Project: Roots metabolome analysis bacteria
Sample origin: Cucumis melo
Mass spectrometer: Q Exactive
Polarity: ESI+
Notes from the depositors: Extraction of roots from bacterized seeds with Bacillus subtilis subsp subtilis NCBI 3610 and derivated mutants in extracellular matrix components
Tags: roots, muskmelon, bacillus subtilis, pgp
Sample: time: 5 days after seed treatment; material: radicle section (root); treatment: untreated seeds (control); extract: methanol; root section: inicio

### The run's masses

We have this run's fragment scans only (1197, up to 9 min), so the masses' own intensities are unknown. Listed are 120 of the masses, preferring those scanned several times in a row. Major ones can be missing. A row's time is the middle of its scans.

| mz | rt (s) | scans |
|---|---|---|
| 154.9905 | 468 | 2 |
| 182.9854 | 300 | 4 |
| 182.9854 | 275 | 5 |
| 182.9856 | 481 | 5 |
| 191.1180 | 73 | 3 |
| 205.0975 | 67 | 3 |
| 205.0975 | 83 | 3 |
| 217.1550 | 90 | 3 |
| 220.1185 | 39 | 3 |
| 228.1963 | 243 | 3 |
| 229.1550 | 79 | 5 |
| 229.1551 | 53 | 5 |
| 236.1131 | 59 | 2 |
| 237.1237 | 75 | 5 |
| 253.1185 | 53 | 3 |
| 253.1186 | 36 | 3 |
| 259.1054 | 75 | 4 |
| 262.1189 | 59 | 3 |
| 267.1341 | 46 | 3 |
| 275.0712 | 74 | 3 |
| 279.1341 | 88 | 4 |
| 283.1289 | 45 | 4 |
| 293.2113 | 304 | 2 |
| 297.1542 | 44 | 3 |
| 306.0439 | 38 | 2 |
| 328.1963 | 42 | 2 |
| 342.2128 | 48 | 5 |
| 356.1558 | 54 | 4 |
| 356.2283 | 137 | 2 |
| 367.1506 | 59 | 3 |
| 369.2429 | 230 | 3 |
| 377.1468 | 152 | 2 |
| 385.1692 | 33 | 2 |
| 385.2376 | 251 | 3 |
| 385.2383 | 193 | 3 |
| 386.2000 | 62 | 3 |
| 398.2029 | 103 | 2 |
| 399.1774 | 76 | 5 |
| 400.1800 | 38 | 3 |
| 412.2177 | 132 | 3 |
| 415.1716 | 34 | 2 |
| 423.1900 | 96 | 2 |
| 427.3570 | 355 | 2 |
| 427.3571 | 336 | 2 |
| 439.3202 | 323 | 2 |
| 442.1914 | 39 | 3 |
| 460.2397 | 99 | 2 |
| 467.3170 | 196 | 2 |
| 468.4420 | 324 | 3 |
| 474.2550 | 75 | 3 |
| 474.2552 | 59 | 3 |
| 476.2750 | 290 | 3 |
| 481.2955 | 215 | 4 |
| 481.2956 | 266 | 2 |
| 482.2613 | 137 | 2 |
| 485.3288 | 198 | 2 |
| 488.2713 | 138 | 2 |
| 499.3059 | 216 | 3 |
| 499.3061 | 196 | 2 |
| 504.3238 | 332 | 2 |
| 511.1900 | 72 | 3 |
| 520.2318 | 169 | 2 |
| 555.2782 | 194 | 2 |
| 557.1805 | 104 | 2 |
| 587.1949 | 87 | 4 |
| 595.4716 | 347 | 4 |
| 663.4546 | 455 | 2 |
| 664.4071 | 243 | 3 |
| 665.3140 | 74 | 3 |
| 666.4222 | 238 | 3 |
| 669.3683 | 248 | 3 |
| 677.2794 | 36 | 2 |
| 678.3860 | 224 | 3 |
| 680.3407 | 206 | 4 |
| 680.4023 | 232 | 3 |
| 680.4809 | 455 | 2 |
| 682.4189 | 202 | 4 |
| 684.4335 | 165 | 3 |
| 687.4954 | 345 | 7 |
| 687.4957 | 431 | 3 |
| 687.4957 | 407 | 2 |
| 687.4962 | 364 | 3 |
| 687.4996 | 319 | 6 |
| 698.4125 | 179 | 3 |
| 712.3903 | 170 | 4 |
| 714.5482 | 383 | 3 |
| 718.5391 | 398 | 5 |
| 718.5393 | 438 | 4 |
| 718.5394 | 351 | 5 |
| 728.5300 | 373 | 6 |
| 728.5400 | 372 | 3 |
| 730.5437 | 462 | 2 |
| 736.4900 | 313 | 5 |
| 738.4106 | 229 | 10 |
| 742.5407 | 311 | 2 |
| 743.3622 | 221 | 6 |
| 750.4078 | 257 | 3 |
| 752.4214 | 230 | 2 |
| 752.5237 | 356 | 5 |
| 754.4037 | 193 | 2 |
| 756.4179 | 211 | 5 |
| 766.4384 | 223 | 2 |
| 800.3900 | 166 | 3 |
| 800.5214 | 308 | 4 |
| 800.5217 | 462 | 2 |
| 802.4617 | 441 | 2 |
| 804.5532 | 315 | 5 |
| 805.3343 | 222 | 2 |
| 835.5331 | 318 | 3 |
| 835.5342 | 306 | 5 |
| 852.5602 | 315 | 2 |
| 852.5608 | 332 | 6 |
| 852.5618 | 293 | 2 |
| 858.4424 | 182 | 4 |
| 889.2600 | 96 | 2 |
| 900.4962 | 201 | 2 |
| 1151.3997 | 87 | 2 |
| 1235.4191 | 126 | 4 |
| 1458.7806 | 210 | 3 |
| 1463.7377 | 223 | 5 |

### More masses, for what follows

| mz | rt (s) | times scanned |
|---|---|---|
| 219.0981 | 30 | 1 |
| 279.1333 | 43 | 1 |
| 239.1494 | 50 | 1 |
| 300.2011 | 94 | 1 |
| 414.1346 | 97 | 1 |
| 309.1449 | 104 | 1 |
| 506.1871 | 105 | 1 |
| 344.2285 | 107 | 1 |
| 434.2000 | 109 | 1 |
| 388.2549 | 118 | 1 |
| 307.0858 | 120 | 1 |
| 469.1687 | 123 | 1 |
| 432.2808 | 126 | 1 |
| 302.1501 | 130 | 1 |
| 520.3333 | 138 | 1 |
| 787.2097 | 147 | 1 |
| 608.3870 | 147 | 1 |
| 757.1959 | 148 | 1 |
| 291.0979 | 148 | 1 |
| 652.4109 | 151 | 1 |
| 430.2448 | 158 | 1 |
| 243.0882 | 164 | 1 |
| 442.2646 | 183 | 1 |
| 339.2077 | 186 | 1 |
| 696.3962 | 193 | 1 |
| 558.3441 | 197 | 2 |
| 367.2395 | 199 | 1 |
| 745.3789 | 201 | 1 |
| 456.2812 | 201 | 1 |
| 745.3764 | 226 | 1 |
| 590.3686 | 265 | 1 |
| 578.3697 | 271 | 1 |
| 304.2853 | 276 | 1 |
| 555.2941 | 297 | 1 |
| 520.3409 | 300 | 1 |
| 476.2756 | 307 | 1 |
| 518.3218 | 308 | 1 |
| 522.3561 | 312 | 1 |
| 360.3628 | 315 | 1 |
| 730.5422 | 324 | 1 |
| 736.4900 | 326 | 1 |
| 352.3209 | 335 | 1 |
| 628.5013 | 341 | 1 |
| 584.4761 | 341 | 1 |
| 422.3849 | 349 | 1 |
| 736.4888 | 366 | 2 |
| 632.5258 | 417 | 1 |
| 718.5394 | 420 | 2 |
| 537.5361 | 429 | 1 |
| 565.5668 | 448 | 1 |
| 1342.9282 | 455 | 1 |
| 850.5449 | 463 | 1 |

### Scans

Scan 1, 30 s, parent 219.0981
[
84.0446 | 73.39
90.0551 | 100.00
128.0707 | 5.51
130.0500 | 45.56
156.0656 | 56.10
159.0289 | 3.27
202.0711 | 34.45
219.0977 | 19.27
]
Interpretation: Likely gamma-glutamyl-beta-alanine, NC(CCC(=O)NCCC(=O)O)C(=O)O (C8H14N2O5, [M+H]+). Class: Carboxylic acids and derivatives.
Fragment ions: m/z 219.0977 C8H15N2O5+ (precursor); m/z 202.0711 C8H12NO5+ (loss of NH3); m/z 156.0656 C7H10NO3+ (loss of CH5NO2); m/z 130.0500 C5H8NO3+ (loss of C3H7NO2); m/z 128.0707 C6H10NO2+ (loss of C2H5NO3); m/z 90.0551 C3H8NO2+; m/z 84.0446 C4H6NO+
Structure candidates for C8H14N2O5 [M+H]+, most likely first: gamma-glutamyl-beta-alanine, NC(CCC(=O)NCCC(=O)O)C(=O)O 77%; CC(NC(=O)CCC(N)C(=O)O)C(=O)O 4%; other 19%

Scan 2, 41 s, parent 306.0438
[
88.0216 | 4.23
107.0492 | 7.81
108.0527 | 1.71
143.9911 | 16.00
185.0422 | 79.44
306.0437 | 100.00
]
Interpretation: Likely CN(C)C(=S)SC1OC(CO)C(O)C(O)C1O (C9H17NO5S2, [M+Na]+).
Fragment ions: m/z 306.0437 C9H17NNaO5S2+ (precursor); m/z 143.9911 C3H7NNaS2+; m/z 107.0492 C7H7O+; m/z 88.0216 C3H6NS+
Structure candidates for C9H17NO5S2 [M+Na]+, most likely first: CN(C)C(=S)SC1OC(CO)C(O)C(O)C1O 75%; other 25%

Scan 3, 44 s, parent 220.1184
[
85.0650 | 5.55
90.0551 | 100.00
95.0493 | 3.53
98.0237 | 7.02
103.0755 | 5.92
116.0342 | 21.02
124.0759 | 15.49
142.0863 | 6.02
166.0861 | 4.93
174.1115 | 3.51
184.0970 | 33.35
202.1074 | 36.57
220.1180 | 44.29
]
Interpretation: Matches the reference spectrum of pantothenic acid. Formula C9H17NO5, ion [M+H]+, structure CC(C)(CO)C(O)C(=O)NCCC(=O)O. Isomers are not excluded.
Fragment ions: m/z 220.1180 C9H18NO5+ (precursor); m/z 202.1074 C9H16NO4+ (loss of H2O); m/z 184.0970 C9H14NO3+ (loss of 2 H2O); m/z 166.0861 C9H12NO2+ (loss of 3 H2O); m/z 142.0863 C7H12NO2+ (loss of C2H6O3); m/z 124.0759 C7H10NO+; m/z 116.0342 C4H6NO3+ (*C(=O)NCCC(=O)O); m/z 103.0755 C5H11O2+ (*C(O)C(C)(C)CO); m/z 98.0237 C4H4NO2+; m/z 95.0493 C6H7O+; m/z 90.0551 C3H8NO2+; m/z 85.0650 C5H9O+

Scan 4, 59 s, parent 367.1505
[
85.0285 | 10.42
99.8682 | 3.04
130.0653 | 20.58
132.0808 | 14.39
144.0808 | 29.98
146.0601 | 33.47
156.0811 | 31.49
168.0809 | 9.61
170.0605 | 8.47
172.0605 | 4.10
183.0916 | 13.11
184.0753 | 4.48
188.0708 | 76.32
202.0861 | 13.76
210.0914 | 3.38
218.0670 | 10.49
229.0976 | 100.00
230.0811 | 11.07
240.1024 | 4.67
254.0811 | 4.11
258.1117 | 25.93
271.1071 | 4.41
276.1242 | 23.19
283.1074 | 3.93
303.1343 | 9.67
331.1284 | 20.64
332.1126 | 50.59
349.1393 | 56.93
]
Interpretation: Level 3: C17H22N2O7 | [M+H]+ | 1-beta-D-Glucopyranosyl-L-tryptophan or isomer | NC(Cc1cn(C2OC(CO)C(O)C(O)C2O)c2ccccc12)C(=O)O. Compound class: Nucleoside and nucleotide analogues.
Fragment ions: m/z 332.1126 C17H18NO6+ (loss of H2O + NH3); m/z 303.1343 C16H19N2O4+ (loss of CH2O2 + H2O); m/z 276.1242 C15H18NO4+ (loss of C2H5NO3); m/z 258.1117 C15H16NO3+; m/z 240.1024 C15H14NO2+; m/z 230.0811 C13H12NO3+; m/z 229.0976 C13H13N2O2+; m/z 218.0670 C8H12NO6+; m/z 210.0914 C14H12NO+; m/z 202.0861 C12H12NO2+; m/z 188.0708 C11H10NO2+; m/z 184.0753 C12H10NO+; m/z 183.0916 C12H11N2+; m/z 172.0605 C7H10NO4+; m/z 170.0605 C11H8NO+; m/z 168.0809 C12H10N+; m/z 156.0811 C11H10N+; m/z 146.0601 C9H8NO+; m/z 144.0808 C10H10N+; m/z 132.0808 C9H10N+; m/z 130.0653 C9H8N+; m/z 85.0285 C4H5O2+

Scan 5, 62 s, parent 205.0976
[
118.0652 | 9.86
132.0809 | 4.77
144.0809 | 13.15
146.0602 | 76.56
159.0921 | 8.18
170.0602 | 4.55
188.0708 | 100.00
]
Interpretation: [M+H]+, C11H12N2O2, C(N)(Cc1c[nH]c2ccccc12)C(=O)O, Tryptophan [level 2] Alternative with the same formula: O=C(O)CNCc1c[nH]c2ccccc12.
Fragment ions: m/z 188.0708 C11H10NO2+ (loss of NH3); m/z 170.0602 C11H8NO+ (loss of H2O + NH3); m/z 159.0921 C10H11N2+ (loss of CH2O2); m/z 146.0602 C9H8NO+ (loss of C2H5NO); m/z 144.0809 C10H10N+ (loss of CH3NO2); m/z 132.0809 C9H10N+ (loss of C2H3NO2); m/z 118.0652 C8H8N+ (loss of C3H5NO2)

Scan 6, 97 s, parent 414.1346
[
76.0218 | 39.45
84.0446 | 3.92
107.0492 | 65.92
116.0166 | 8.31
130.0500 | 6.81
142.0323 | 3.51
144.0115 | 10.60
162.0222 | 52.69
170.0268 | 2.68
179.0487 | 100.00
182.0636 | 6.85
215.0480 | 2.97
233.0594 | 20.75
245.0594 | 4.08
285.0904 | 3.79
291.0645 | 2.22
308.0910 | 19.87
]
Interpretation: [M+H]+ of C17H23N3O7S; a weak lead is S-(4-Hydroxybenzyl)glutathione, NC(CCC(=O)NC(CSCc1ccc(O)cc1)C(=O)NCC(=O)O)C(=O)O or something close to it. Class: Carboxylic acids and derivatives.
Fragment ions: m/z 308.0910 C10H18N3O6S+; m/z 245.0594 C9H13N2O4S+; m/z 182.0636 C9H12NOS+; m/z 162.0222 C5H8NO3S+; m/z 144.0115 C5H6NO2S+; m/z 130.0500 C5H8NO3+; m/z 116.0166 C4H6NOS+; m/z 107.0492 C7H7O+; m/z 76.0218 C2H6NS+
Structure candidates for C17H23N3O7S [M+H]+, most likely first: S-(4-Hydroxybenzyl)glutathione, NC(CCC(=O)NC(CSCc1ccc(O)cc1)C(=O)NCC(=O)O)C(=O)O 17%; NC(CCC(=O)NC(CSCc1ccccc1O)C(=O)NCC(=O)O)C(=O)O 3%; other 80%

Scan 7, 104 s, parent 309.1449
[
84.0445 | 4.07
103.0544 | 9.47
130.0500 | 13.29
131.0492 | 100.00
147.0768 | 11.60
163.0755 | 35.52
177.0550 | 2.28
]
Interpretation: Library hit: COc1cc(C=CCNC(CCC(N)=O)C(=O)O)ccc1O; C15H20N2O5; [M+H]+.
Fragment ions: m/z 163.0755 C10H11O2+ (*CC=Cc1ccc(O)c(OC)c1); m/z 147.0768 C5H11N2O3+ (*NC(CCC(N)=O)C(=O)O); m/z 131.0492 C9H7O+; m/z 130.0500 C5H8NO3+ (*C(CCC(N)=O)C(=O)O); m/z 103.0544 C8H7+; m/z 84.0445 C4H6NO+

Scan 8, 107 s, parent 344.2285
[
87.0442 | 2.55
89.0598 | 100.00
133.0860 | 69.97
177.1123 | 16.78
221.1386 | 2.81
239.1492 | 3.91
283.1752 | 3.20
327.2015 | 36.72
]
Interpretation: [M+NH4]+ of C14H30O8: heptaethylene glycol, OCCOCCOCCOCCOCCOCCOCCO. Class: Organooxygen compounds.
Fragment ions: m/z 327.2015 C14H31O8+ (loss of NH3); m/z 177.1123 C8H17O4+ (*CCOCCOCCOCCO); m/z 133.0860 C6H13O3+ (*CCOCCOCCO); m/z 89.0598 C4H9O2+ (*CCOCCO)
Structure candidates for C14H30O8 [M+NH4]+, most likely first: heptaethylene glycol, OCCOCCOCCOCCOCCOCCOCCO 96%; other 4%

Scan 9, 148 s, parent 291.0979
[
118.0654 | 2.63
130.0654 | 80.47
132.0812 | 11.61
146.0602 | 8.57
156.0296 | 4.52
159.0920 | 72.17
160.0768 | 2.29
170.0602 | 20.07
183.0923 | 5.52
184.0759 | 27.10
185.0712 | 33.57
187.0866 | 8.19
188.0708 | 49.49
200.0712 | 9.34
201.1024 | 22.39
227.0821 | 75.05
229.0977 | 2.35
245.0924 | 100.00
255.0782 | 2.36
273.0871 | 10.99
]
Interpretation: Tentatively Malonyltryptophan, O=C(O)CC(=O)NC(Cc1c[nH]c2ccccc12)C(=O)O (C14H14N2O5, [M+H]+). Class: Carboxylic acids and derivatives.
Fragment ions: m/z 273.0871 C14H13N2O4+ (loss of H2O); m/z 245.0924 C13H13N2O3+ (loss of CH2O2); m/z 227.0821 C13H11N2O2+ (loss of CH2O2 + H2O); m/z 201.1024 C12H13N2O+ (loss of C2H2O4); m/z 200.0712 C12H10NO2+ (loss of C2H5NO3); m/z 188.0708 C11H10NO2+; m/z 187.0866 C11H11N2O+; m/z 185.0712 C11H9N2O+; m/z 184.0759 C12H10NO+; m/z 183.0923 C12H11N2+; m/z 170.0602 C11H8NO+; m/z 159.0920 C10H11N2+; m/z 156.0296 C6H6NO4+; m/z 146.0602 C9H8NO+; m/z 132.0812 C9H10N+; m/z 130.0654 C9H8N+
Structure candidates for C14H14N2O5 [M+H]+, most likely first: Malonyltryptophan, O=C(O)CC(=O)NC(Cc1c[nH]c2ccccc12)C(=O)O 68%; other 32%

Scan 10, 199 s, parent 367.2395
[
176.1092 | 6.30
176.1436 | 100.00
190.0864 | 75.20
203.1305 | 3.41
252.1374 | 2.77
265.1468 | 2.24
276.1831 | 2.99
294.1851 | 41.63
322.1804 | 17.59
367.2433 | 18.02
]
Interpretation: [M+H]+, C23H30N2O2, CCC(Cc1ccccc1)(C(=O)c1ccc(N2CCOCC2)cc1)N(C)C, 2-Benzyl-2-dimethylamino-1-(4-morpholinophenyl)-1-butanone [level 2].
Fragment ions: m/z 322.1804 C21H24NO2+ (loss of C2H7N); m/z 294.1851 C20H24NO+ (loss of C3H7NO); m/z 190.0864 C11H12NO2+ (*C(=O)c1ccc(N2CCOCC2)cc1); m/z 176.1436 C12H18N+ (*C(CC)(Cc1ccccc1)N(C)C)

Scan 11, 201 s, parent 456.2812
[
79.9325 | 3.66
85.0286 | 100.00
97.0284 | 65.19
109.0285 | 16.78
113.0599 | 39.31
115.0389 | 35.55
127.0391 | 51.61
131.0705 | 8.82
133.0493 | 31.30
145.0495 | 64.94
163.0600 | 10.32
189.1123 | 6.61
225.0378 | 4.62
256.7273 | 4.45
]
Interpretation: [M+NH4]+ of C20H38O10; a weak lead is CCCCCCCCOC1OC(COC2OC(C)C(O)C(O)C2O)C(O)C(O)C1O or something close to it. Class: Fatty Acyls.
Fragment ions: m/z 189.1123 C9H17O4+; m/z 163.0600 C6H11O5+; m/z 145.0495 C6H9O4+; m/z 133.0493 C5H9O4+; m/z 131.0705 C6H11O3+; m/z 127.0391 C6H7O3+; m/z 115.0389 C5H7O3+; m/z 113.0599 C6H9O2+; m/z 109.0285 C6H5O2+; m/z 97.0284 C5H5O2+; m/z 85.0286 C4H5O2+

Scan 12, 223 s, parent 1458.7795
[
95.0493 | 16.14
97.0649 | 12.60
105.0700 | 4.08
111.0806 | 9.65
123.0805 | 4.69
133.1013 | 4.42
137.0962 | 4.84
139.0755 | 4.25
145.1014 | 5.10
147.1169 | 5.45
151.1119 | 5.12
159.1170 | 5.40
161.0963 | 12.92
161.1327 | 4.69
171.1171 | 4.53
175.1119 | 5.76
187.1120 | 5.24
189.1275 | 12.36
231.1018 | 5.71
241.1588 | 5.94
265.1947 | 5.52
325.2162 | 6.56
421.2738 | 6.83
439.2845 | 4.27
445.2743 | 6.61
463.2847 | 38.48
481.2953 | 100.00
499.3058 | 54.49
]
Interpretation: [2M+NH4]+ of C38H56O13; a weak lead is Cucurbitacin B 2-O-beta-D-glucoside, CC(=O)OC(C)(C)C=CC(=O)C(C)(O)C1C(O)CC2(C)C3CC=C4C(CC(OC5OC(CO)C(O)C(O)C5O)C(=O)C4(C)C)C3(C)C(=O)CC12C or something close to it. Class: Steroids and steroid derivatives. This ion alone may not settle the call.
Fragment ions: m/z 499.3058 C30H43O6+; m/z 481.2953 C30H41O5+; m/z 463.2847 C30H39O4+; m/z 445.2743 C30H37O3+; m/z 439.2845 C28H39O4+; m/z 421.2738 C28H37O3+; m/z 325.2162 C22H29O2+; m/z 265.1947 C20H25+; m/z 241.1588 C17H21O+; m/z 231.1018 C14H15O3+; m/z 189.1275 C13H17O+; m/z 187.1120 C13H15O+; m/z 175.1119 C12H15O+; m/z 171.1171 C13H15+; m/z 161.1327 C12H17+; m/z 161.0963 C11H13O+; m/z 159.1170 C12H15+; m/z 151.1119 C10H15O+; m/z 147.1169 C11H15+; m/z 145.1014 C11H13+; m/z 139.0755 C8H11O2+; m/z 137.0962 C9H13O+; m/z 133.1013 C10H13+; m/z 123.0805 C8H11O+; m/z 111.0806 C7H11O+; m/z 105.0700 C8H9+; m/z 97.0649 C6H9O+; m/z 95.0493 C6H7O+

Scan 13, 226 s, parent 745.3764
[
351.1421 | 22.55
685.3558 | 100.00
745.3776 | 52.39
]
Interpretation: Likely Arvenin II, CC(=O)OC(C)(C)CCC(=O)C(C)(O)C1C(O)CC2(C)C3CC=C4C(CC(OC5OC(CO)C(O)C(O)C5O)C(=O)C4(C)C)C3(C)C(=O)CC12C or a close isomer (C38H58O13, [M+Na]+). Class: Steroids and steroid derivatives.
Fragment ions: m/z 745.3776 C38H58NaO13+ (precursor); m/z 685.3558 C36H54NaO11+ (loss of C2H4O2); m/z 351.1421 C16H24NaO7+
Structure candidates for C38H58O13 [M+Na]+, most likely first: Arvenin II, CC(=O)OC(C)(C)CCC(=O)C(C)(O)C1C(O)CC2(C)C3CC=C4C(CC(OC5OC(CO)C(O)C(O)C5O)C(=O)C4(C)C)C3(C)C(=O)CC12C 45%; other 55%

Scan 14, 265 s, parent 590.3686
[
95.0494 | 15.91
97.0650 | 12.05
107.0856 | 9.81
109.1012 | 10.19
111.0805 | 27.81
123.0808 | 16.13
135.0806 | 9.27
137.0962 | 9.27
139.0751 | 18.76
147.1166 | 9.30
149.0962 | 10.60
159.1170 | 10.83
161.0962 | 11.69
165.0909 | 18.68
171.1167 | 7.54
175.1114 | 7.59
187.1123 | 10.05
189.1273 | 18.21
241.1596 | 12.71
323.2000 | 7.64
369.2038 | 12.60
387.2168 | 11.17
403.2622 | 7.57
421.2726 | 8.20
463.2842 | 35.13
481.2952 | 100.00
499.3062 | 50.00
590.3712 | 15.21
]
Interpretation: Tentatively CCC(=O)OC(C)(C)C=CC(=O)C(C)(O)C1C(O)CC2(C)C3CC=C4C(CC(O)C(=O)C4(C)C)C3(C)C(=O)CC12C (C33H48O8, [M+NH4]+). Class: Steroids and steroid derivatives.
Fragment ions: m/z 590.3712 C33H52NO8+ (precursor); m/z 499.3062 C30H43O6+ (loss of C3H9NO2); m/z 481.2952 C30H41O5+; m/z 463.2842 C30H39O4+; m/z 387.2168 C23H31O5+; m/z 323.2000 C22H27O2+; m/z 241.1596 C17H21O+; m/z 189.1273 C13H17O+; m/z 187.1123 C13H15O+; m/z 175.1114 C12H15O+; m/z 171.1167 C13H15+; m/z 165.0909 C10H13O2+; m/z 161.0962 C11H13O+; m/z 159.1170 C12H15+; m/z 149.0962 C10H13O+; m/z 147.1166 C11H15+; m/z 139.0751 C8H11O2+; m/z 137.0962 C9H13O+; m/z 135.0806 C9H11O+; m/z 123.0808 C8H11O+; m/z 111.0805 C7H11O+; m/z 109.1012 C8H13+; m/z 107.0856 C8H11+; m/z 97.0650 C6H9O+; m/z 95.0494 C6H7O+
Structure candidates for C33H48O8 [M+NH4]+, most likely first: CCC(=O)OC(C)(C)C=CC(=O)C(C)(O)C1C(O)CC2(C)C3CC=C4C(CC(O)C(=O)C4(C)C)C3(C)C(=O)CC12C 62%; other 38%

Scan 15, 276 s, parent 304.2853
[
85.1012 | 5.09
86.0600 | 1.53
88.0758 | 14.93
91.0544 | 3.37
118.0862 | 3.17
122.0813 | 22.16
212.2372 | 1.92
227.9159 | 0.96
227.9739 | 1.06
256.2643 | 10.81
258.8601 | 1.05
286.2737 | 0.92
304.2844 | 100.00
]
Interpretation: [M+H]+ of C17H37NO3; a weak lead is N,N-bis(2-hydroxyethyl)tridecan-1-amine oxide, CCCCCCCCCCCCC[N+]([O-])(CCO)CCO or something close to it. Class: Organonitrogen compounds.
Fragment ions: m/z 304.2844 C17H38NO3+ (precursor); m/z 286.2737 C17H36NO2+ (loss of H2O); m/z 256.2643 C16H34NO+ (loss of CH4O2); m/z 212.2372 C14H30N+ (loss of C3H8O3); m/z 122.0813 C4H12NO3+; m/z 118.0862 C5H12NO2+; m/z 91.0544 C7H7+; m/z 88.0758 C4H10NO+; m/z 86.0600 C4H8NO+; m/z 85.1012 C6H13+

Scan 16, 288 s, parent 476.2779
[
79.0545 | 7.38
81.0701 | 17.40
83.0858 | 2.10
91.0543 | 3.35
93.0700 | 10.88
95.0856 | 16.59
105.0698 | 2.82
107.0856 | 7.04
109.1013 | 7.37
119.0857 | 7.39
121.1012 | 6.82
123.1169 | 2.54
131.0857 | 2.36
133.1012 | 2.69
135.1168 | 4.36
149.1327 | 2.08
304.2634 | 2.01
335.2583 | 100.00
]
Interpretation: Lipid: LPE 18:3 (C23H42NO7P, [M+H]+). Double-bond position and branching are not determined.
Fragment ions: m/z 335.2583 C21H35O3+; m/z 135.1168 C10H15+; m/z 121.1012 C9H13+; m/z 119.0857 C9H11+; m/z 109.1013 C8H13+; m/z 107.0856 C8H11+; m/z 95.0856 C7H11+; m/z 93.0700 C7H9+; m/z 81.0701 C6H9+; m/z 79.0545 C6H7+

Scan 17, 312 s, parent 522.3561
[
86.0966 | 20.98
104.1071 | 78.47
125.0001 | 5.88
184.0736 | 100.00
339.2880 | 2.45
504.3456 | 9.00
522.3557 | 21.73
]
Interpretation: LPC 18:1, C26H52NO7P, [M+H]+; lysophosphatidylcholine by its class-specific fragments. The chain is known only by its carbons and double bonds.
Fragment ions: m/z 522.3557 C26H53NO7P+ (precursor); m/z 504.3456 C26H51NO6P+ (loss of H2O); m/z 184.0736 C5H15NO4P+; m/z 125.0001 C2H6O4P+; m/z 104.1071 C5H14NO+; m/z 86.0966 C5H12N+

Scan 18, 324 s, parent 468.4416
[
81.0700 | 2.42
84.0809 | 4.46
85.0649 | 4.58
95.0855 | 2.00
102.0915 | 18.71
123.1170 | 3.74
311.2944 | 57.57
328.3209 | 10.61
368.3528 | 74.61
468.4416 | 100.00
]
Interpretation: Likely CCCCCCCCCCCCCCCCCC(=O)OCCN1C(C)(C)CC(O)CC1(C)C or a close isomer (C29H57NO3, [M+H]+). Class: Fatty Acyls.
Fragment ions: m/z 468.4416 C29H58NO3+ (precursor); m/z 368.3528 C23H46NO2+; m/z 328.3209 C20H42NO2+; m/z 311.2944 C20H39O2+; m/z 123.1170 C9H15+; m/z 102.0915 C5H12NO+; m/z 85.0649 C5H9O+; m/z 84.0809 C5H10N+

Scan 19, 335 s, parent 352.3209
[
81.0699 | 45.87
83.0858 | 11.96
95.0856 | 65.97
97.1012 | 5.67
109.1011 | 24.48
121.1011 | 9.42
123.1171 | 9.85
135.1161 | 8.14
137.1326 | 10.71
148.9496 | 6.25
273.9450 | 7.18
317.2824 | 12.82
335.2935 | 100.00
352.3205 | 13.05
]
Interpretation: A weak lead: FA 22:3, C22H38O2, [M+NH4]+.
Fragment ions: m/z 352.3205 C22H42NO2+ (precursor); m/z 335.2935 C22H39O2+ (loss of NH3); m/z 137.1326 C10H17+; m/z 135.1161 C10H15+; m/z 123.1171 C9H15+; m/z 121.1011 C9H13+; m/z 109.1011 C8H13+; m/z 97.1012 C7H13+; m/z 95.0856 C7H11+; m/z 83.0858 C6H11+; m/z 81.0699 C6H9+

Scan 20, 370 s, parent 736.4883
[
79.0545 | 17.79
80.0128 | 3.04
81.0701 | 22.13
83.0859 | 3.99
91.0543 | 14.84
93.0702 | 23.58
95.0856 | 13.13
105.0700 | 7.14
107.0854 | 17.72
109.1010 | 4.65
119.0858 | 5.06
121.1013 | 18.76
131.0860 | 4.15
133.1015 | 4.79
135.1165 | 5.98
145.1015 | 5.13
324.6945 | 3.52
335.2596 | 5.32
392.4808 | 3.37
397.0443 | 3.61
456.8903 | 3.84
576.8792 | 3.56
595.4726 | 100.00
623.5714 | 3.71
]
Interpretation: Lipid: PE 36:6 (C41H70NO8P, [M+H]+).
Fragment ions: m/z 595.4726 C39H63O4+; m/z 335.2596 C21H35O3+; m/z 145.1015 C11H13+; m/z 135.1165 C10H15+; m/z 133.1015 C10H13+; m/z 131.0860 C10H11+; m/z 121.1013 C9H13+; m/z 119.0858 C9H11+; m/z 109.1010 C8H13+; m/z 107.0854 C8H11+; m/z 105.0700 C8H9+; m/z 95.0856 C7H11+; m/z 93.0702 C7H9+; m/z 91.0543 C7H7+; m/z 81.0701 C6H9+; m/z 79.0545 C6H7+

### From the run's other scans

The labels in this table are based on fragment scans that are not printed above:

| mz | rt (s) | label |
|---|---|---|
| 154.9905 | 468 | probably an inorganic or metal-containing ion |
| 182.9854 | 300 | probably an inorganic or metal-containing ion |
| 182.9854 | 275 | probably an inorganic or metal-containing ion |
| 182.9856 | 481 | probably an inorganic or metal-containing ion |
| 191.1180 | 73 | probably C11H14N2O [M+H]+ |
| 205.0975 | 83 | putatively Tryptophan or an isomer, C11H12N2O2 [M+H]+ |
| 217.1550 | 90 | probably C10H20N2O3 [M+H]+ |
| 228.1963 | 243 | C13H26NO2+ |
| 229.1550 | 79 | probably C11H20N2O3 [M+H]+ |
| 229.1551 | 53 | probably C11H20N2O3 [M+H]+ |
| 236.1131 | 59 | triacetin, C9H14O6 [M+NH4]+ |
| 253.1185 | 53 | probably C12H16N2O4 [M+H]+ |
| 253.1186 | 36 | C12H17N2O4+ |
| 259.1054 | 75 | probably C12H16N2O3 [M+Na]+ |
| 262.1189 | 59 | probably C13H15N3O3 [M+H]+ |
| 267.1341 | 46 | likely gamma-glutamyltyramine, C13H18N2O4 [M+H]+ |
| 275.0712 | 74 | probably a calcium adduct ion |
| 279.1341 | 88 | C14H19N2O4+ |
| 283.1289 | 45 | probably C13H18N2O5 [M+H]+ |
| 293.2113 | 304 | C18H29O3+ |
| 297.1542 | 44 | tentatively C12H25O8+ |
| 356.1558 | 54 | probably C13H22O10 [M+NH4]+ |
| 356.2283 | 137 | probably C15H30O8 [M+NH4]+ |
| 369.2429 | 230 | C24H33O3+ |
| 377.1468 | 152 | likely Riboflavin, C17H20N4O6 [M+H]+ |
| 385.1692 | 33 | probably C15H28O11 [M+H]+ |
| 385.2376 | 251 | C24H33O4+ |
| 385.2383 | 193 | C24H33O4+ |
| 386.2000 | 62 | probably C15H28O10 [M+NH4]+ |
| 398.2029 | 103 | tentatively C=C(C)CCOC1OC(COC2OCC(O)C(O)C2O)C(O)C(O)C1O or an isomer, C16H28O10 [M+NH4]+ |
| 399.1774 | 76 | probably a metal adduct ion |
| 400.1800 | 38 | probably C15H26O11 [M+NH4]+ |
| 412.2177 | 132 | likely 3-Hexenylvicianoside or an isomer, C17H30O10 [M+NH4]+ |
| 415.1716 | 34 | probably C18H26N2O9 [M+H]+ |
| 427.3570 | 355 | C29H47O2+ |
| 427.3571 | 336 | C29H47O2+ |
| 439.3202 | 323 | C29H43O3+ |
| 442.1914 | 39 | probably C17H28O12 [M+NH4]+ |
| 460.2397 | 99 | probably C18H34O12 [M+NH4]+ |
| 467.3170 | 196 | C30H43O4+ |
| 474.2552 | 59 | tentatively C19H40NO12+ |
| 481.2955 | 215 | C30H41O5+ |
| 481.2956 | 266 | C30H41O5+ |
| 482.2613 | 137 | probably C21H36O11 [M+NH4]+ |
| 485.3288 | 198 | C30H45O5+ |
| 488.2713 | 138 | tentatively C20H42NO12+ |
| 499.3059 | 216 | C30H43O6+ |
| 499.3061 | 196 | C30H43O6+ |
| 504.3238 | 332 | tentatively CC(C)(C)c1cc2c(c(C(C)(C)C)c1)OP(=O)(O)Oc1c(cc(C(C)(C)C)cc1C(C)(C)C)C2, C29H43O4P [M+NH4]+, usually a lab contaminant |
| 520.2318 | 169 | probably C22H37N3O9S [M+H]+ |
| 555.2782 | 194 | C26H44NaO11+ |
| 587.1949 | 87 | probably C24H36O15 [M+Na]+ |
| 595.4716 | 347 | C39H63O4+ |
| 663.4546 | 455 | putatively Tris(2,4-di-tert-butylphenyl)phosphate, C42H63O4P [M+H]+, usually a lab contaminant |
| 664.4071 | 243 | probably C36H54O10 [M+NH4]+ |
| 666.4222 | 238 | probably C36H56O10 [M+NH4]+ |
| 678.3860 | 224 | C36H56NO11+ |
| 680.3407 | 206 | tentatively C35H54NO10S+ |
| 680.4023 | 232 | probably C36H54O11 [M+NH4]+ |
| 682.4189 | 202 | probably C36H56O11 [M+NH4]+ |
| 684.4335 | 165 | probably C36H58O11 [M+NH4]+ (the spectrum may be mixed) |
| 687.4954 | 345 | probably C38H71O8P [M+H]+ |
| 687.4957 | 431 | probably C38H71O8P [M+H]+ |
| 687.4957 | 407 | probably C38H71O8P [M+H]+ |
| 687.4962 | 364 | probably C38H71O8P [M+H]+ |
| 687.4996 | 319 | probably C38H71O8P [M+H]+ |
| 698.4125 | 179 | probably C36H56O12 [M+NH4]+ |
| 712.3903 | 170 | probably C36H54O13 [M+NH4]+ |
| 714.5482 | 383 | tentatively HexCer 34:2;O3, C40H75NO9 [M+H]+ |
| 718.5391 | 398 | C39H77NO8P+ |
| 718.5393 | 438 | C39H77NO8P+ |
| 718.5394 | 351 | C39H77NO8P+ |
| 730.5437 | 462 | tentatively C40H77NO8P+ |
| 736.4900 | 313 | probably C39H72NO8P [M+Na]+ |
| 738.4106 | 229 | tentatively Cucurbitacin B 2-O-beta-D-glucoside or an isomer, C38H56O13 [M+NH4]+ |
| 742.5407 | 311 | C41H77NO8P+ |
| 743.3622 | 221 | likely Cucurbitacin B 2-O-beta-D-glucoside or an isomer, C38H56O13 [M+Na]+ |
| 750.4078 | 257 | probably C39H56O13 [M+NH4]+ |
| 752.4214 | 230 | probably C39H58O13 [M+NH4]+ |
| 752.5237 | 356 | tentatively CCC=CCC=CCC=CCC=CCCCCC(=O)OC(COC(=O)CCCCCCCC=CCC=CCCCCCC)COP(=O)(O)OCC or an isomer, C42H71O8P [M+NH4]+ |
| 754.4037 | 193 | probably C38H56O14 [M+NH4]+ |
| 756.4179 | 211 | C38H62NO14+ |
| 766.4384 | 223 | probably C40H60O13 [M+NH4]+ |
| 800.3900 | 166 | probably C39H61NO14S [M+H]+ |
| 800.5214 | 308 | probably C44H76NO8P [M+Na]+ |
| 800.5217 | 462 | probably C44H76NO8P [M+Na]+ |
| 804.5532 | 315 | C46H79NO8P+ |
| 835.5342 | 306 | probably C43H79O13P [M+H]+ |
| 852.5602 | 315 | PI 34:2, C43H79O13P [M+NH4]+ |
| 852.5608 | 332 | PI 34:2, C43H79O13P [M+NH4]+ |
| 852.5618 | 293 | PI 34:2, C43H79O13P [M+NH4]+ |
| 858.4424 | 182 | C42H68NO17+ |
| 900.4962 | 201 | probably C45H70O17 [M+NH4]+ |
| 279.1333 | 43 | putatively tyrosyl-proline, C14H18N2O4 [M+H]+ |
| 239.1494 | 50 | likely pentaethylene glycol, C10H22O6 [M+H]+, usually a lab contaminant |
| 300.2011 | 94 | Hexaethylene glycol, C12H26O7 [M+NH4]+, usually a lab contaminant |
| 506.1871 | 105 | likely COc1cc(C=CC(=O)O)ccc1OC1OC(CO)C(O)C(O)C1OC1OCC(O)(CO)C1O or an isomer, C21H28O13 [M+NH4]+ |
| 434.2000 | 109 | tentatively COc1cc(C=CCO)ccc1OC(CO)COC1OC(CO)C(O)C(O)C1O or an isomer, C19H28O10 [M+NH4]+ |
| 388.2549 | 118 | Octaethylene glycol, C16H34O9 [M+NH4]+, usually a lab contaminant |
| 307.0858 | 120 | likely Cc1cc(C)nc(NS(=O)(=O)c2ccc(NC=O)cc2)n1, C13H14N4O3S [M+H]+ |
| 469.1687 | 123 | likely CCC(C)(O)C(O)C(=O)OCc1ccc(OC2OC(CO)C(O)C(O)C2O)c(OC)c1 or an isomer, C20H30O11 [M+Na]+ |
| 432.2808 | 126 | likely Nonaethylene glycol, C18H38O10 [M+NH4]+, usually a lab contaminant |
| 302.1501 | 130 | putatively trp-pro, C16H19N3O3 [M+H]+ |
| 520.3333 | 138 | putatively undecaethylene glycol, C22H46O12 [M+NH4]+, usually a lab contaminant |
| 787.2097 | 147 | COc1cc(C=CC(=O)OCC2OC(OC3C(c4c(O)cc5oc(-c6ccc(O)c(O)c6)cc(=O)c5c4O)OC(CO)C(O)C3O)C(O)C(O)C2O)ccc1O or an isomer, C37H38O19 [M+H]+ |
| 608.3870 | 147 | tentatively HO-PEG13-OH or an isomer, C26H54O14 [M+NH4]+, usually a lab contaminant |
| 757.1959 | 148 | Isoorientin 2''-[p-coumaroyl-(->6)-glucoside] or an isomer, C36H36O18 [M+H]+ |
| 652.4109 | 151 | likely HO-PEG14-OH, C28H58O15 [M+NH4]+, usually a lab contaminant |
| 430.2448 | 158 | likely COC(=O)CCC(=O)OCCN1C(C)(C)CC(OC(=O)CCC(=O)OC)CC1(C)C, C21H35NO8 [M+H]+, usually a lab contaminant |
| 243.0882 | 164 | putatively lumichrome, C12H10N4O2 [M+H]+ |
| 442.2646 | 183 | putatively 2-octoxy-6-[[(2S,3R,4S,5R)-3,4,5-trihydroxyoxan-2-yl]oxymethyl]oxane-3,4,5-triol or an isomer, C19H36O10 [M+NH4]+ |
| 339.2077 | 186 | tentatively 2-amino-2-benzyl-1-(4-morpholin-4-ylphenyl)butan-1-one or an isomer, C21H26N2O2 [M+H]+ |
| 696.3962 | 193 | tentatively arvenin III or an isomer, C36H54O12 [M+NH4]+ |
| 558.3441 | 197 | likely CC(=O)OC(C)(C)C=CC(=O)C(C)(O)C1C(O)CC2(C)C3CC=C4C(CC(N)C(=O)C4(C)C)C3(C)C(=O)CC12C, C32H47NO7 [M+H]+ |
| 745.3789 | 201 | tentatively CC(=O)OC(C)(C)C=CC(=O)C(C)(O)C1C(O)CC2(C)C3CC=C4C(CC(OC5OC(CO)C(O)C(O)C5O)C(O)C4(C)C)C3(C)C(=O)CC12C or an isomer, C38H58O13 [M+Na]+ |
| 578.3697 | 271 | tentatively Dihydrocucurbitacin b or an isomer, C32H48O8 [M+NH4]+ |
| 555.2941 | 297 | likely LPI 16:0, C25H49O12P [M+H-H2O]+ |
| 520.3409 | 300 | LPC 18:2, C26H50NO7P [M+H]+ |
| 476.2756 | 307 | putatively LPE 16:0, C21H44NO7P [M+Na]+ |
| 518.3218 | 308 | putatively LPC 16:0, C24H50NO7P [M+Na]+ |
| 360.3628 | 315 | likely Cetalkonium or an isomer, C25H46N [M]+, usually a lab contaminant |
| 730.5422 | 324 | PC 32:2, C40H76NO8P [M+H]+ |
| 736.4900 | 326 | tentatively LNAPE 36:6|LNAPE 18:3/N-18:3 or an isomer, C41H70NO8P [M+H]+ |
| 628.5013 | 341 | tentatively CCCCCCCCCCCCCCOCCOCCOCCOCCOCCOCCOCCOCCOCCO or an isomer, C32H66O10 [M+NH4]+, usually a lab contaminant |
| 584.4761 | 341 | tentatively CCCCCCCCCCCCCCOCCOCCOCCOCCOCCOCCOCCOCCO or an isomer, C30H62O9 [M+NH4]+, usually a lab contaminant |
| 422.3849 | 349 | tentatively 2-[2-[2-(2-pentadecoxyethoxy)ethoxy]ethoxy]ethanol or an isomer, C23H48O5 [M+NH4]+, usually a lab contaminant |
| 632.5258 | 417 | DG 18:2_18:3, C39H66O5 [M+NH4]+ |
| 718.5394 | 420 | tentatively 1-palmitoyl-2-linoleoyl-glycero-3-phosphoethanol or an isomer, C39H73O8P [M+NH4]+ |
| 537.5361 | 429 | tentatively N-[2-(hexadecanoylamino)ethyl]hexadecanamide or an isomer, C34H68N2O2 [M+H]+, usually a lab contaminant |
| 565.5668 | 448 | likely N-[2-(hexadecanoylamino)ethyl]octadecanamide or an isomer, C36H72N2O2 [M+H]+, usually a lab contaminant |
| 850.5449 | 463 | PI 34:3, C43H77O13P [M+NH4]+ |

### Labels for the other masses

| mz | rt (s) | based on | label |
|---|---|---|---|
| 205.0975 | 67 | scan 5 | putatively Tryptophan or an isomer, C11H12N2O2 [M+H]+ |
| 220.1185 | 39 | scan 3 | putatively pantothenic acid, C9H17NO5 [M+H]+ |
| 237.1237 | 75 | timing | probably [M+H]+ of the molecule that gives 259.1054 (C12H16N2O3) |
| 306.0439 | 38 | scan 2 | likely CN(C)C(=S)SC1OC(CO)C(O)C(O)C1O, C9H17NO5S2 [M+Na]+ |
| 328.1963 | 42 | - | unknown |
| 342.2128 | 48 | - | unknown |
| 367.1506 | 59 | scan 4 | tentatively 1-beta-D-Glucopyranosyl-L-tryptophan or an isomer, C17H22N2O7 [M+H]+ |
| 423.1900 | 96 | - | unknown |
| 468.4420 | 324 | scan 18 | likely CCCCCCCCCCCCCCCCCC(=O)OCCN1C(C)(C)CC(O)CC1(C)C or an isomer, C29H57NO3 [M+H]+, usually a lab contaminant |
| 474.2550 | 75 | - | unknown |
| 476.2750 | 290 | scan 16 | LPE 18:3, C23H42NO7P [M+H]+ |
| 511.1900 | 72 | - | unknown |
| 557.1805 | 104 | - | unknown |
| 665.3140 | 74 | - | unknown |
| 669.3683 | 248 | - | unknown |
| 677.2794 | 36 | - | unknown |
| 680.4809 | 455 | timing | probably [M+NH4]+ of the molecule that gives 663.4546 (putatively Tris(2,4-di-tert-butylphenyl)phosphate), usually a lab contaminant |
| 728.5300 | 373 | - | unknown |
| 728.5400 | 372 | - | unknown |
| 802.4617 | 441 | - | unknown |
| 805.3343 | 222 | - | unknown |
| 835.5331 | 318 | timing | probably [M+H]+ of the molecule that gives 852.5602 (PI 34:2) |
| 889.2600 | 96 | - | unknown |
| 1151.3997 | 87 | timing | probably [2M+Na]+ of the molecule that gives 587.1949 (C24H36O15) |
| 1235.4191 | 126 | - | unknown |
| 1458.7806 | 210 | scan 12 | tentatively Cucurbitacin B 2-O-beta-D-glucoside or an isomer, C38H56O13 [2M+NH4]+ |
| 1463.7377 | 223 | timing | probably [2M+Na]+ of the molecule that gives 743.3622 (likely Cucurbitacin B 2-O-beta-D-glucoside or an isomer) |
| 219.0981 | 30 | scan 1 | likely gamma-glutamyl-beta-alanine, C8H14N2O5 [M+H]+ |
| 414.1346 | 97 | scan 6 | tentatively S-(4-Hydroxybenzyl)glutathione or an isomer, C17H23N3O7S [M+H]+ |
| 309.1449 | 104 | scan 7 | putatively COc1cc(C=CCNC(CCC(N)=O)C(=O)O)ccc1O, C15H20N2O5 [M+H]+ |
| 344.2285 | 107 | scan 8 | heptaethylene glycol, C14H30O8 [M+NH4]+, usually a lab contaminant |
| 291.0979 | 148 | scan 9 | tentatively Malonyltryptophan, C14H14N2O5 [M+H]+ |
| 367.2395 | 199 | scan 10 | putatively 2-Benzyl-2-dimethylamino-1-(4-morpholinophenyl)-1-butanone, C23H30N2O2 [M+H]+, usually a lab contaminant |
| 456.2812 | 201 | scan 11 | tentatively CCCCCCCCOC1OC(COC2OC(C)C(O)C(O)C2O)C(O)C(O)C1O or an isomer, C20H38O10 [M+NH4]+ |
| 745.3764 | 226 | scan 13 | likely Arvenin II or an isomer, C38H58O13 [M+Na]+ |
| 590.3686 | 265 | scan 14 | tentatively CCC(=O)OC(C)(C)C=CC(=O)C(C)(O)C1C(O)CC2(C)C3CC=C4C(CC(O)C(=O)C4(C)C)C3(C)C(=O)CC12C, C33H48O8 [M+NH4]+ |
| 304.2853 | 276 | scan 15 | tentatively N,N-bis(2-hydroxyethyl)tridecan-1-amine oxide or an isomer, C17H37NO3 [M+H]+, usually a lab contaminant |
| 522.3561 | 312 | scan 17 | LPC 18:1, C26H52NO7P [M+H]+ |
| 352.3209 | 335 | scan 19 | tentatively FA 22:3, C22H38O2 [M+NH4]+ |
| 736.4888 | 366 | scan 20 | PE 36:6, C41H70NO8P [M+H]+ |
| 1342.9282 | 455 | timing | probably [2M+NH4]+ of the molecule that gives 663.4546 (putatively Tris(2,4-di-tert-butylphenyl)phosphate), usually a lab contaminant |

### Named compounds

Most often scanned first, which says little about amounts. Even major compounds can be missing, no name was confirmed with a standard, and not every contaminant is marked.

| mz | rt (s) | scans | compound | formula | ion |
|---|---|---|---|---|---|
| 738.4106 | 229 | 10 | tentatively Cucurbitacin B 2-O-beta-D-glucoside or an isomer | C38H56O13 | [M+NH4]+ |
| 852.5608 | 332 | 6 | PI 34:2 | C43H79O13P | [M+NH4]+ |
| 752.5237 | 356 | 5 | tentatively CCC=CCC=CCC=CCC=CCCCCC(=O)OC(COC(=O)CCCCCCCC=CCC=CCCCCCC)COP(=O)(O)OCC or an isomer | C42H71O8P | [M+NH4]+ |
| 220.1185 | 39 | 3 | putatively pantothenic acid | C9H17NO5 | [M+H]+ |
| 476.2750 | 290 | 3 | LPE 18:3 | C23H42NO7P | [M+H]+ |
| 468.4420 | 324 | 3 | likely CCCCCCCCCCCCCCCCCC(=O)OCCN1C(C)(C)CC(O)CC1(C)C or an isomer, usually a lab contaminant | C29H57NO3 | [M+H]+ |
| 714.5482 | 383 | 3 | tentatively HexCer 34:2;O3 | C40H75NO9 | [M+H]+ |
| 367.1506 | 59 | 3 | tentatively 1-beta-D-Glucopyranosyl-L-tryptophan or an isomer | C17H22N2O7 | [M+H]+ |
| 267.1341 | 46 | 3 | likely gamma-glutamyltyramine | C13H18N2O4 | [M+H]+ |
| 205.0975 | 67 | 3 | putatively Tryptophan or an isomer | C11H12N2O2 | [M+H]+ |
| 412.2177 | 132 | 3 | likely 3-Hexenylvicianoside or an isomer | C17H30O10 | [M+NH4]+ |
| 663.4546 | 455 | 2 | putatively Tris(2,4-di-tert-butylphenyl)phosphate, usually a lab contaminant | C42H63O4P | [M+H]+ |
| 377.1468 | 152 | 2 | likely Riboflavin | C17H20N4O6 | [M+H]+ |
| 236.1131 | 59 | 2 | triacetin | C9H14O6 | [M+NH4]+ |
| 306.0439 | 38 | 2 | likely CN(C)C(=S)SC1OC(CO)C(O)C(O)C1O | C9H17NO5S2 | [M+Na]+ |
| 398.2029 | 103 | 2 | tentatively C=C(C)CCOC1OC(COC2OCC(O)C(O)C2O)C(O)C(O)C1O or an isomer | C16H28O10 | [M+NH4]+ |
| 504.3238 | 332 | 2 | tentatively CC(C)(C)c1cc2c(c(C(C)(C)C)c1)OP(=O)(O)Oc1c(cc(C(C)(C)C)cc1C(C)(C)C)C2, usually a lab contaminant | C29H43O4P | [M+NH4]+ |
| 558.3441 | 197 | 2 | likely CC(=O)OC(C)(C)C=CC(=O)C(C)(O)C1C(O)CC2(C)C3CC=C4C(CC(N)C(=O)C4(C)C)C3(C)C(=O)CC12C | C32H47NO7 | [M+H]+ |
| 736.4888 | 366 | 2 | PE 36:6 | C41H70NO8P | [M+H]+ |
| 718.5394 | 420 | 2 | tentatively 1-palmitoyl-2-linoleoyl-glycero-3-phosphoethanol or an isomer | C39H73O8P | [M+NH4]+ |
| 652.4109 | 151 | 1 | likely HO-PEG14-OH, usually a lab contaminant | C28H58O15 | [M+NH4]+ |
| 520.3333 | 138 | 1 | putatively undecaethylene glycol, usually a lab contaminant | C22H46O12 | [M+NH4]+ |
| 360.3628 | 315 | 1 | likely Cetalkonium or an isomer, usually a lab contaminant | C25H46N | [M]+ |
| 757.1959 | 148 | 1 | Isoorientin 2''-[p-coumaroyl-(->6)-glucoside] or an isomer | C36H36O18 | [M+H]+ |
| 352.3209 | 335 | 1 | tentatively FA 22:3 | C22H38O2 | [M+NH4]+ |
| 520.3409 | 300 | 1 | LPC 18:2 | C26H50NO7P | [M+H]+ |
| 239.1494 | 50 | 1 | likely pentaethylene glycol, usually a lab contaminant | C10H22O6 | [M+H]+ |
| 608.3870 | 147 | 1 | tentatively HO-PEG13-OH or an isomer, usually a lab contaminant | C26H54O14 | [M+NH4]+ |
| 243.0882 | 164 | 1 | putatively lumichrome | C12H10N4O2 | [M+H]+ |
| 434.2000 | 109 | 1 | tentatively COc1cc(C=CCO)ccc1OC(CO)COC1OC(CO)C(O)C(O)C1O or an isomer | C19H28O10 | [M+NH4]+ |
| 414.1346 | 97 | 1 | tentatively S-(4-Hydroxybenzyl)glutathione or an isomer | C17H23N3O7S | [M+H]+ |
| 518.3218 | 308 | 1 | putatively LPC 16:0 | C24H50NO7P | [M+Na]+ |
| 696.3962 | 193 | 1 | tentatively arvenin III or an isomer | C36H54O12 | [M+NH4]+ |
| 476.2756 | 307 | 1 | putatively LPE 16:0 | C21H44NO7P | [M+Na]+ |
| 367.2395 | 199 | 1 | putatively 2-Benzyl-2-dimethylamino-1-(4-morpholinophenyl)-1-butanone, usually a lab contaminant | C23H30N2O2 | [M+H]+ |
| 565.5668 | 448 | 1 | likely N-[2-(hexadecanoylamino)ethyl]octadecanamide or an isomer, usually a lab contaminant | C36H72N2O2 | [M+H]+ |
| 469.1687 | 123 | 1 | likely CCC(C)(O)C(O)C(=O)OCc1ccc(OC2OC(CO)C(O)C(O)C2O)c(OC)c1 or an isomer | C20H30O11 | [M+Na]+ |
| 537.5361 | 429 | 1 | tentatively N-[2-(hexadecanoylamino)ethyl]hexadecanamide or an isomer, usually a lab contaminant | C34H68N2O2 | [M+H]+ |
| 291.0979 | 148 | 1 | tentatively Malonyltryptophan | C14H14N2O5 | [M+H]+ |
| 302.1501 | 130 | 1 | putatively trp-pro | C16H19N3O3 | [M+H]+ |
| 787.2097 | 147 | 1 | COc1cc(C=CC(=O)OCC2OC(OC3C(c4c(O)cc5oc(-c6ccc(O)c(O)c6)cc(=O)c5c4O)OC(CO)C(O)C3O)C(O)C(O)C2O)ccc1O or an isomer | C37H38O19 | [M+H]+ |
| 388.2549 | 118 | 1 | Octaethylene glycol, usually a lab contaminant | C16H34O9 | [M+NH4]+ |
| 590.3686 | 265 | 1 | tentatively CCC(=O)OC(C)(C)C=CC(=O)C(C)(O)C1C(O)CC2(C)C3CC=C4C(CC(O)C(=O)C4(C)C)C3(C)C(=O)CC12C | C33H48O8 | [M+NH4]+ |
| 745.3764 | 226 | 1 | likely Arvenin II or an isomer | C38H58O13 | [M+Na]+ |
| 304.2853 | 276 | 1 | tentatively N,N-bis(2-hydroxyethyl)tridecan-1-amine oxide or an isomer, usually a lab contaminant | C17H37NO3 | [M+H]+ |
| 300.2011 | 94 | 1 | Hexaethylene glycol, usually a lab contaminant | C12H26O7 | [M+NH4]+ |
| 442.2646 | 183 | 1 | putatively 2-octoxy-6-[[(2S,3R,4S,5R)-3,4,5-trihydroxyoxan-2-yl]oxymethyl]oxane-3,4,5-triol or an isomer | C19H36O10 | [M+NH4]+ |
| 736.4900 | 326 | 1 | tentatively LNAPE 36:6|LNAPE 18:3/N-18:3 or an isomer | C41H70NO8P | [M+H]+ |
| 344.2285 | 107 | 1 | heptaethylene glycol, usually a lab contaminant | C14H30O8 | [M+NH4]+ |
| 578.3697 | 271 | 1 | tentatively Dihydrocucurbitacin b or an isomer | C32H48O8 | [M+NH4]+ |
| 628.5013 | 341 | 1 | tentatively CCCCCCCCCCCCCCOCCOCCOCCOCCOCCOCCOCCOCCOCCO or an isomer, usually a lab contaminant | C32H66O10 | [M+NH4]+ |
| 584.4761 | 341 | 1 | tentatively CCCCCCCCCCCCCCOCCOCCOCCOCCOCCOCCOCCOCCO or an isomer, usually a lab contaminant | C30H62O9 | [M+NH4]+ |
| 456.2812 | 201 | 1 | tentatively CCCCCCCCOC1OC(COC2OC(C)C(O)C(O)C2O)C(O)C(O)C1O or an isomer | C20H38O10 | [M+NH4]+ |
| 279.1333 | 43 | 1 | putatively tyrosyl-proline | C14H18N2O4 | [M+H]+ |
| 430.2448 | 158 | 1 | likely COC(=O)CCC(=O)OCCN1C(C)(C)CC(OC(=O)CCC(=O)OC)CC1(C)C, usually a lab contaminant | C21H35NO8 | [M+H]+ |
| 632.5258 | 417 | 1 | DG 18:2_18:3 | C39H66O5 | [M+NH4]+ |
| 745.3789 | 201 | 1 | tentatively CC(=O)OC(C)(C)C=CC(=O)C(C)(O)C1C(O)CC2(C)C3CC=C4C(CC(OC5OC(CO)C(O)C(O)C5O)C(O)C4(C)C)C3(C)C(=O)CC12C or an isomer | C38H58O13 | [M+Na]+ |
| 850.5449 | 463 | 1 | PI 34:3 | C43H77O13P | [M+NH4]+ |
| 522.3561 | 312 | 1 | LPC 18:1 | C26H52NO7P | [M+H]+ |
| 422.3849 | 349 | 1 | tentatively 2-[2-[2-(2-pentadecoxyethoxy)ethoxy]ethoxy]ethanol or an isomer, usually a lab contaminant | C23H48O5 | [M+NH4]+ |
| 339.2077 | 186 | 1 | tentatively 2-amino-2-benzyl-1-(4-morpholin-4-ylphenyl)butan-1-one or an isomer | C21H26N2O2 | [M+H]+ |
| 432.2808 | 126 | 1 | likely Nonaethylene glycol, usually a lab contaminant | C18H38O10 | [M+NH4]+ |
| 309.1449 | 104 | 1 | putatively COc1cc(C=CCNC(CCC(N)=O)C(=O)O)ccc1O | C15H20N2O5 | [M+H]+ |
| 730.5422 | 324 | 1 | PC 32:2 | C40H76NO8P | [M+H]+ |
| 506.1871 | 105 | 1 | likely COc1cc(C=CC(=O)O)ccc1OC1OC(CO)C(O)C(O)C1OC1OCC(O)(CO)C1O or an isomer | C21H28O13 | [M+NH4]+ |
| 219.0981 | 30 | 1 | likely gamma-glutamyl-beta-alanine | C8H14N2O5 | [M+H]+ |
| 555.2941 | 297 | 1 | likely LPI 16:0 | C25H49O12P | [M+H-H2O]+ |
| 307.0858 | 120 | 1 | likely Cc1cc(C)nc(NS(=O)(=O)c2ccc(NC=O)cc2)n1 | C13H14N4O3S | [M+H]+ |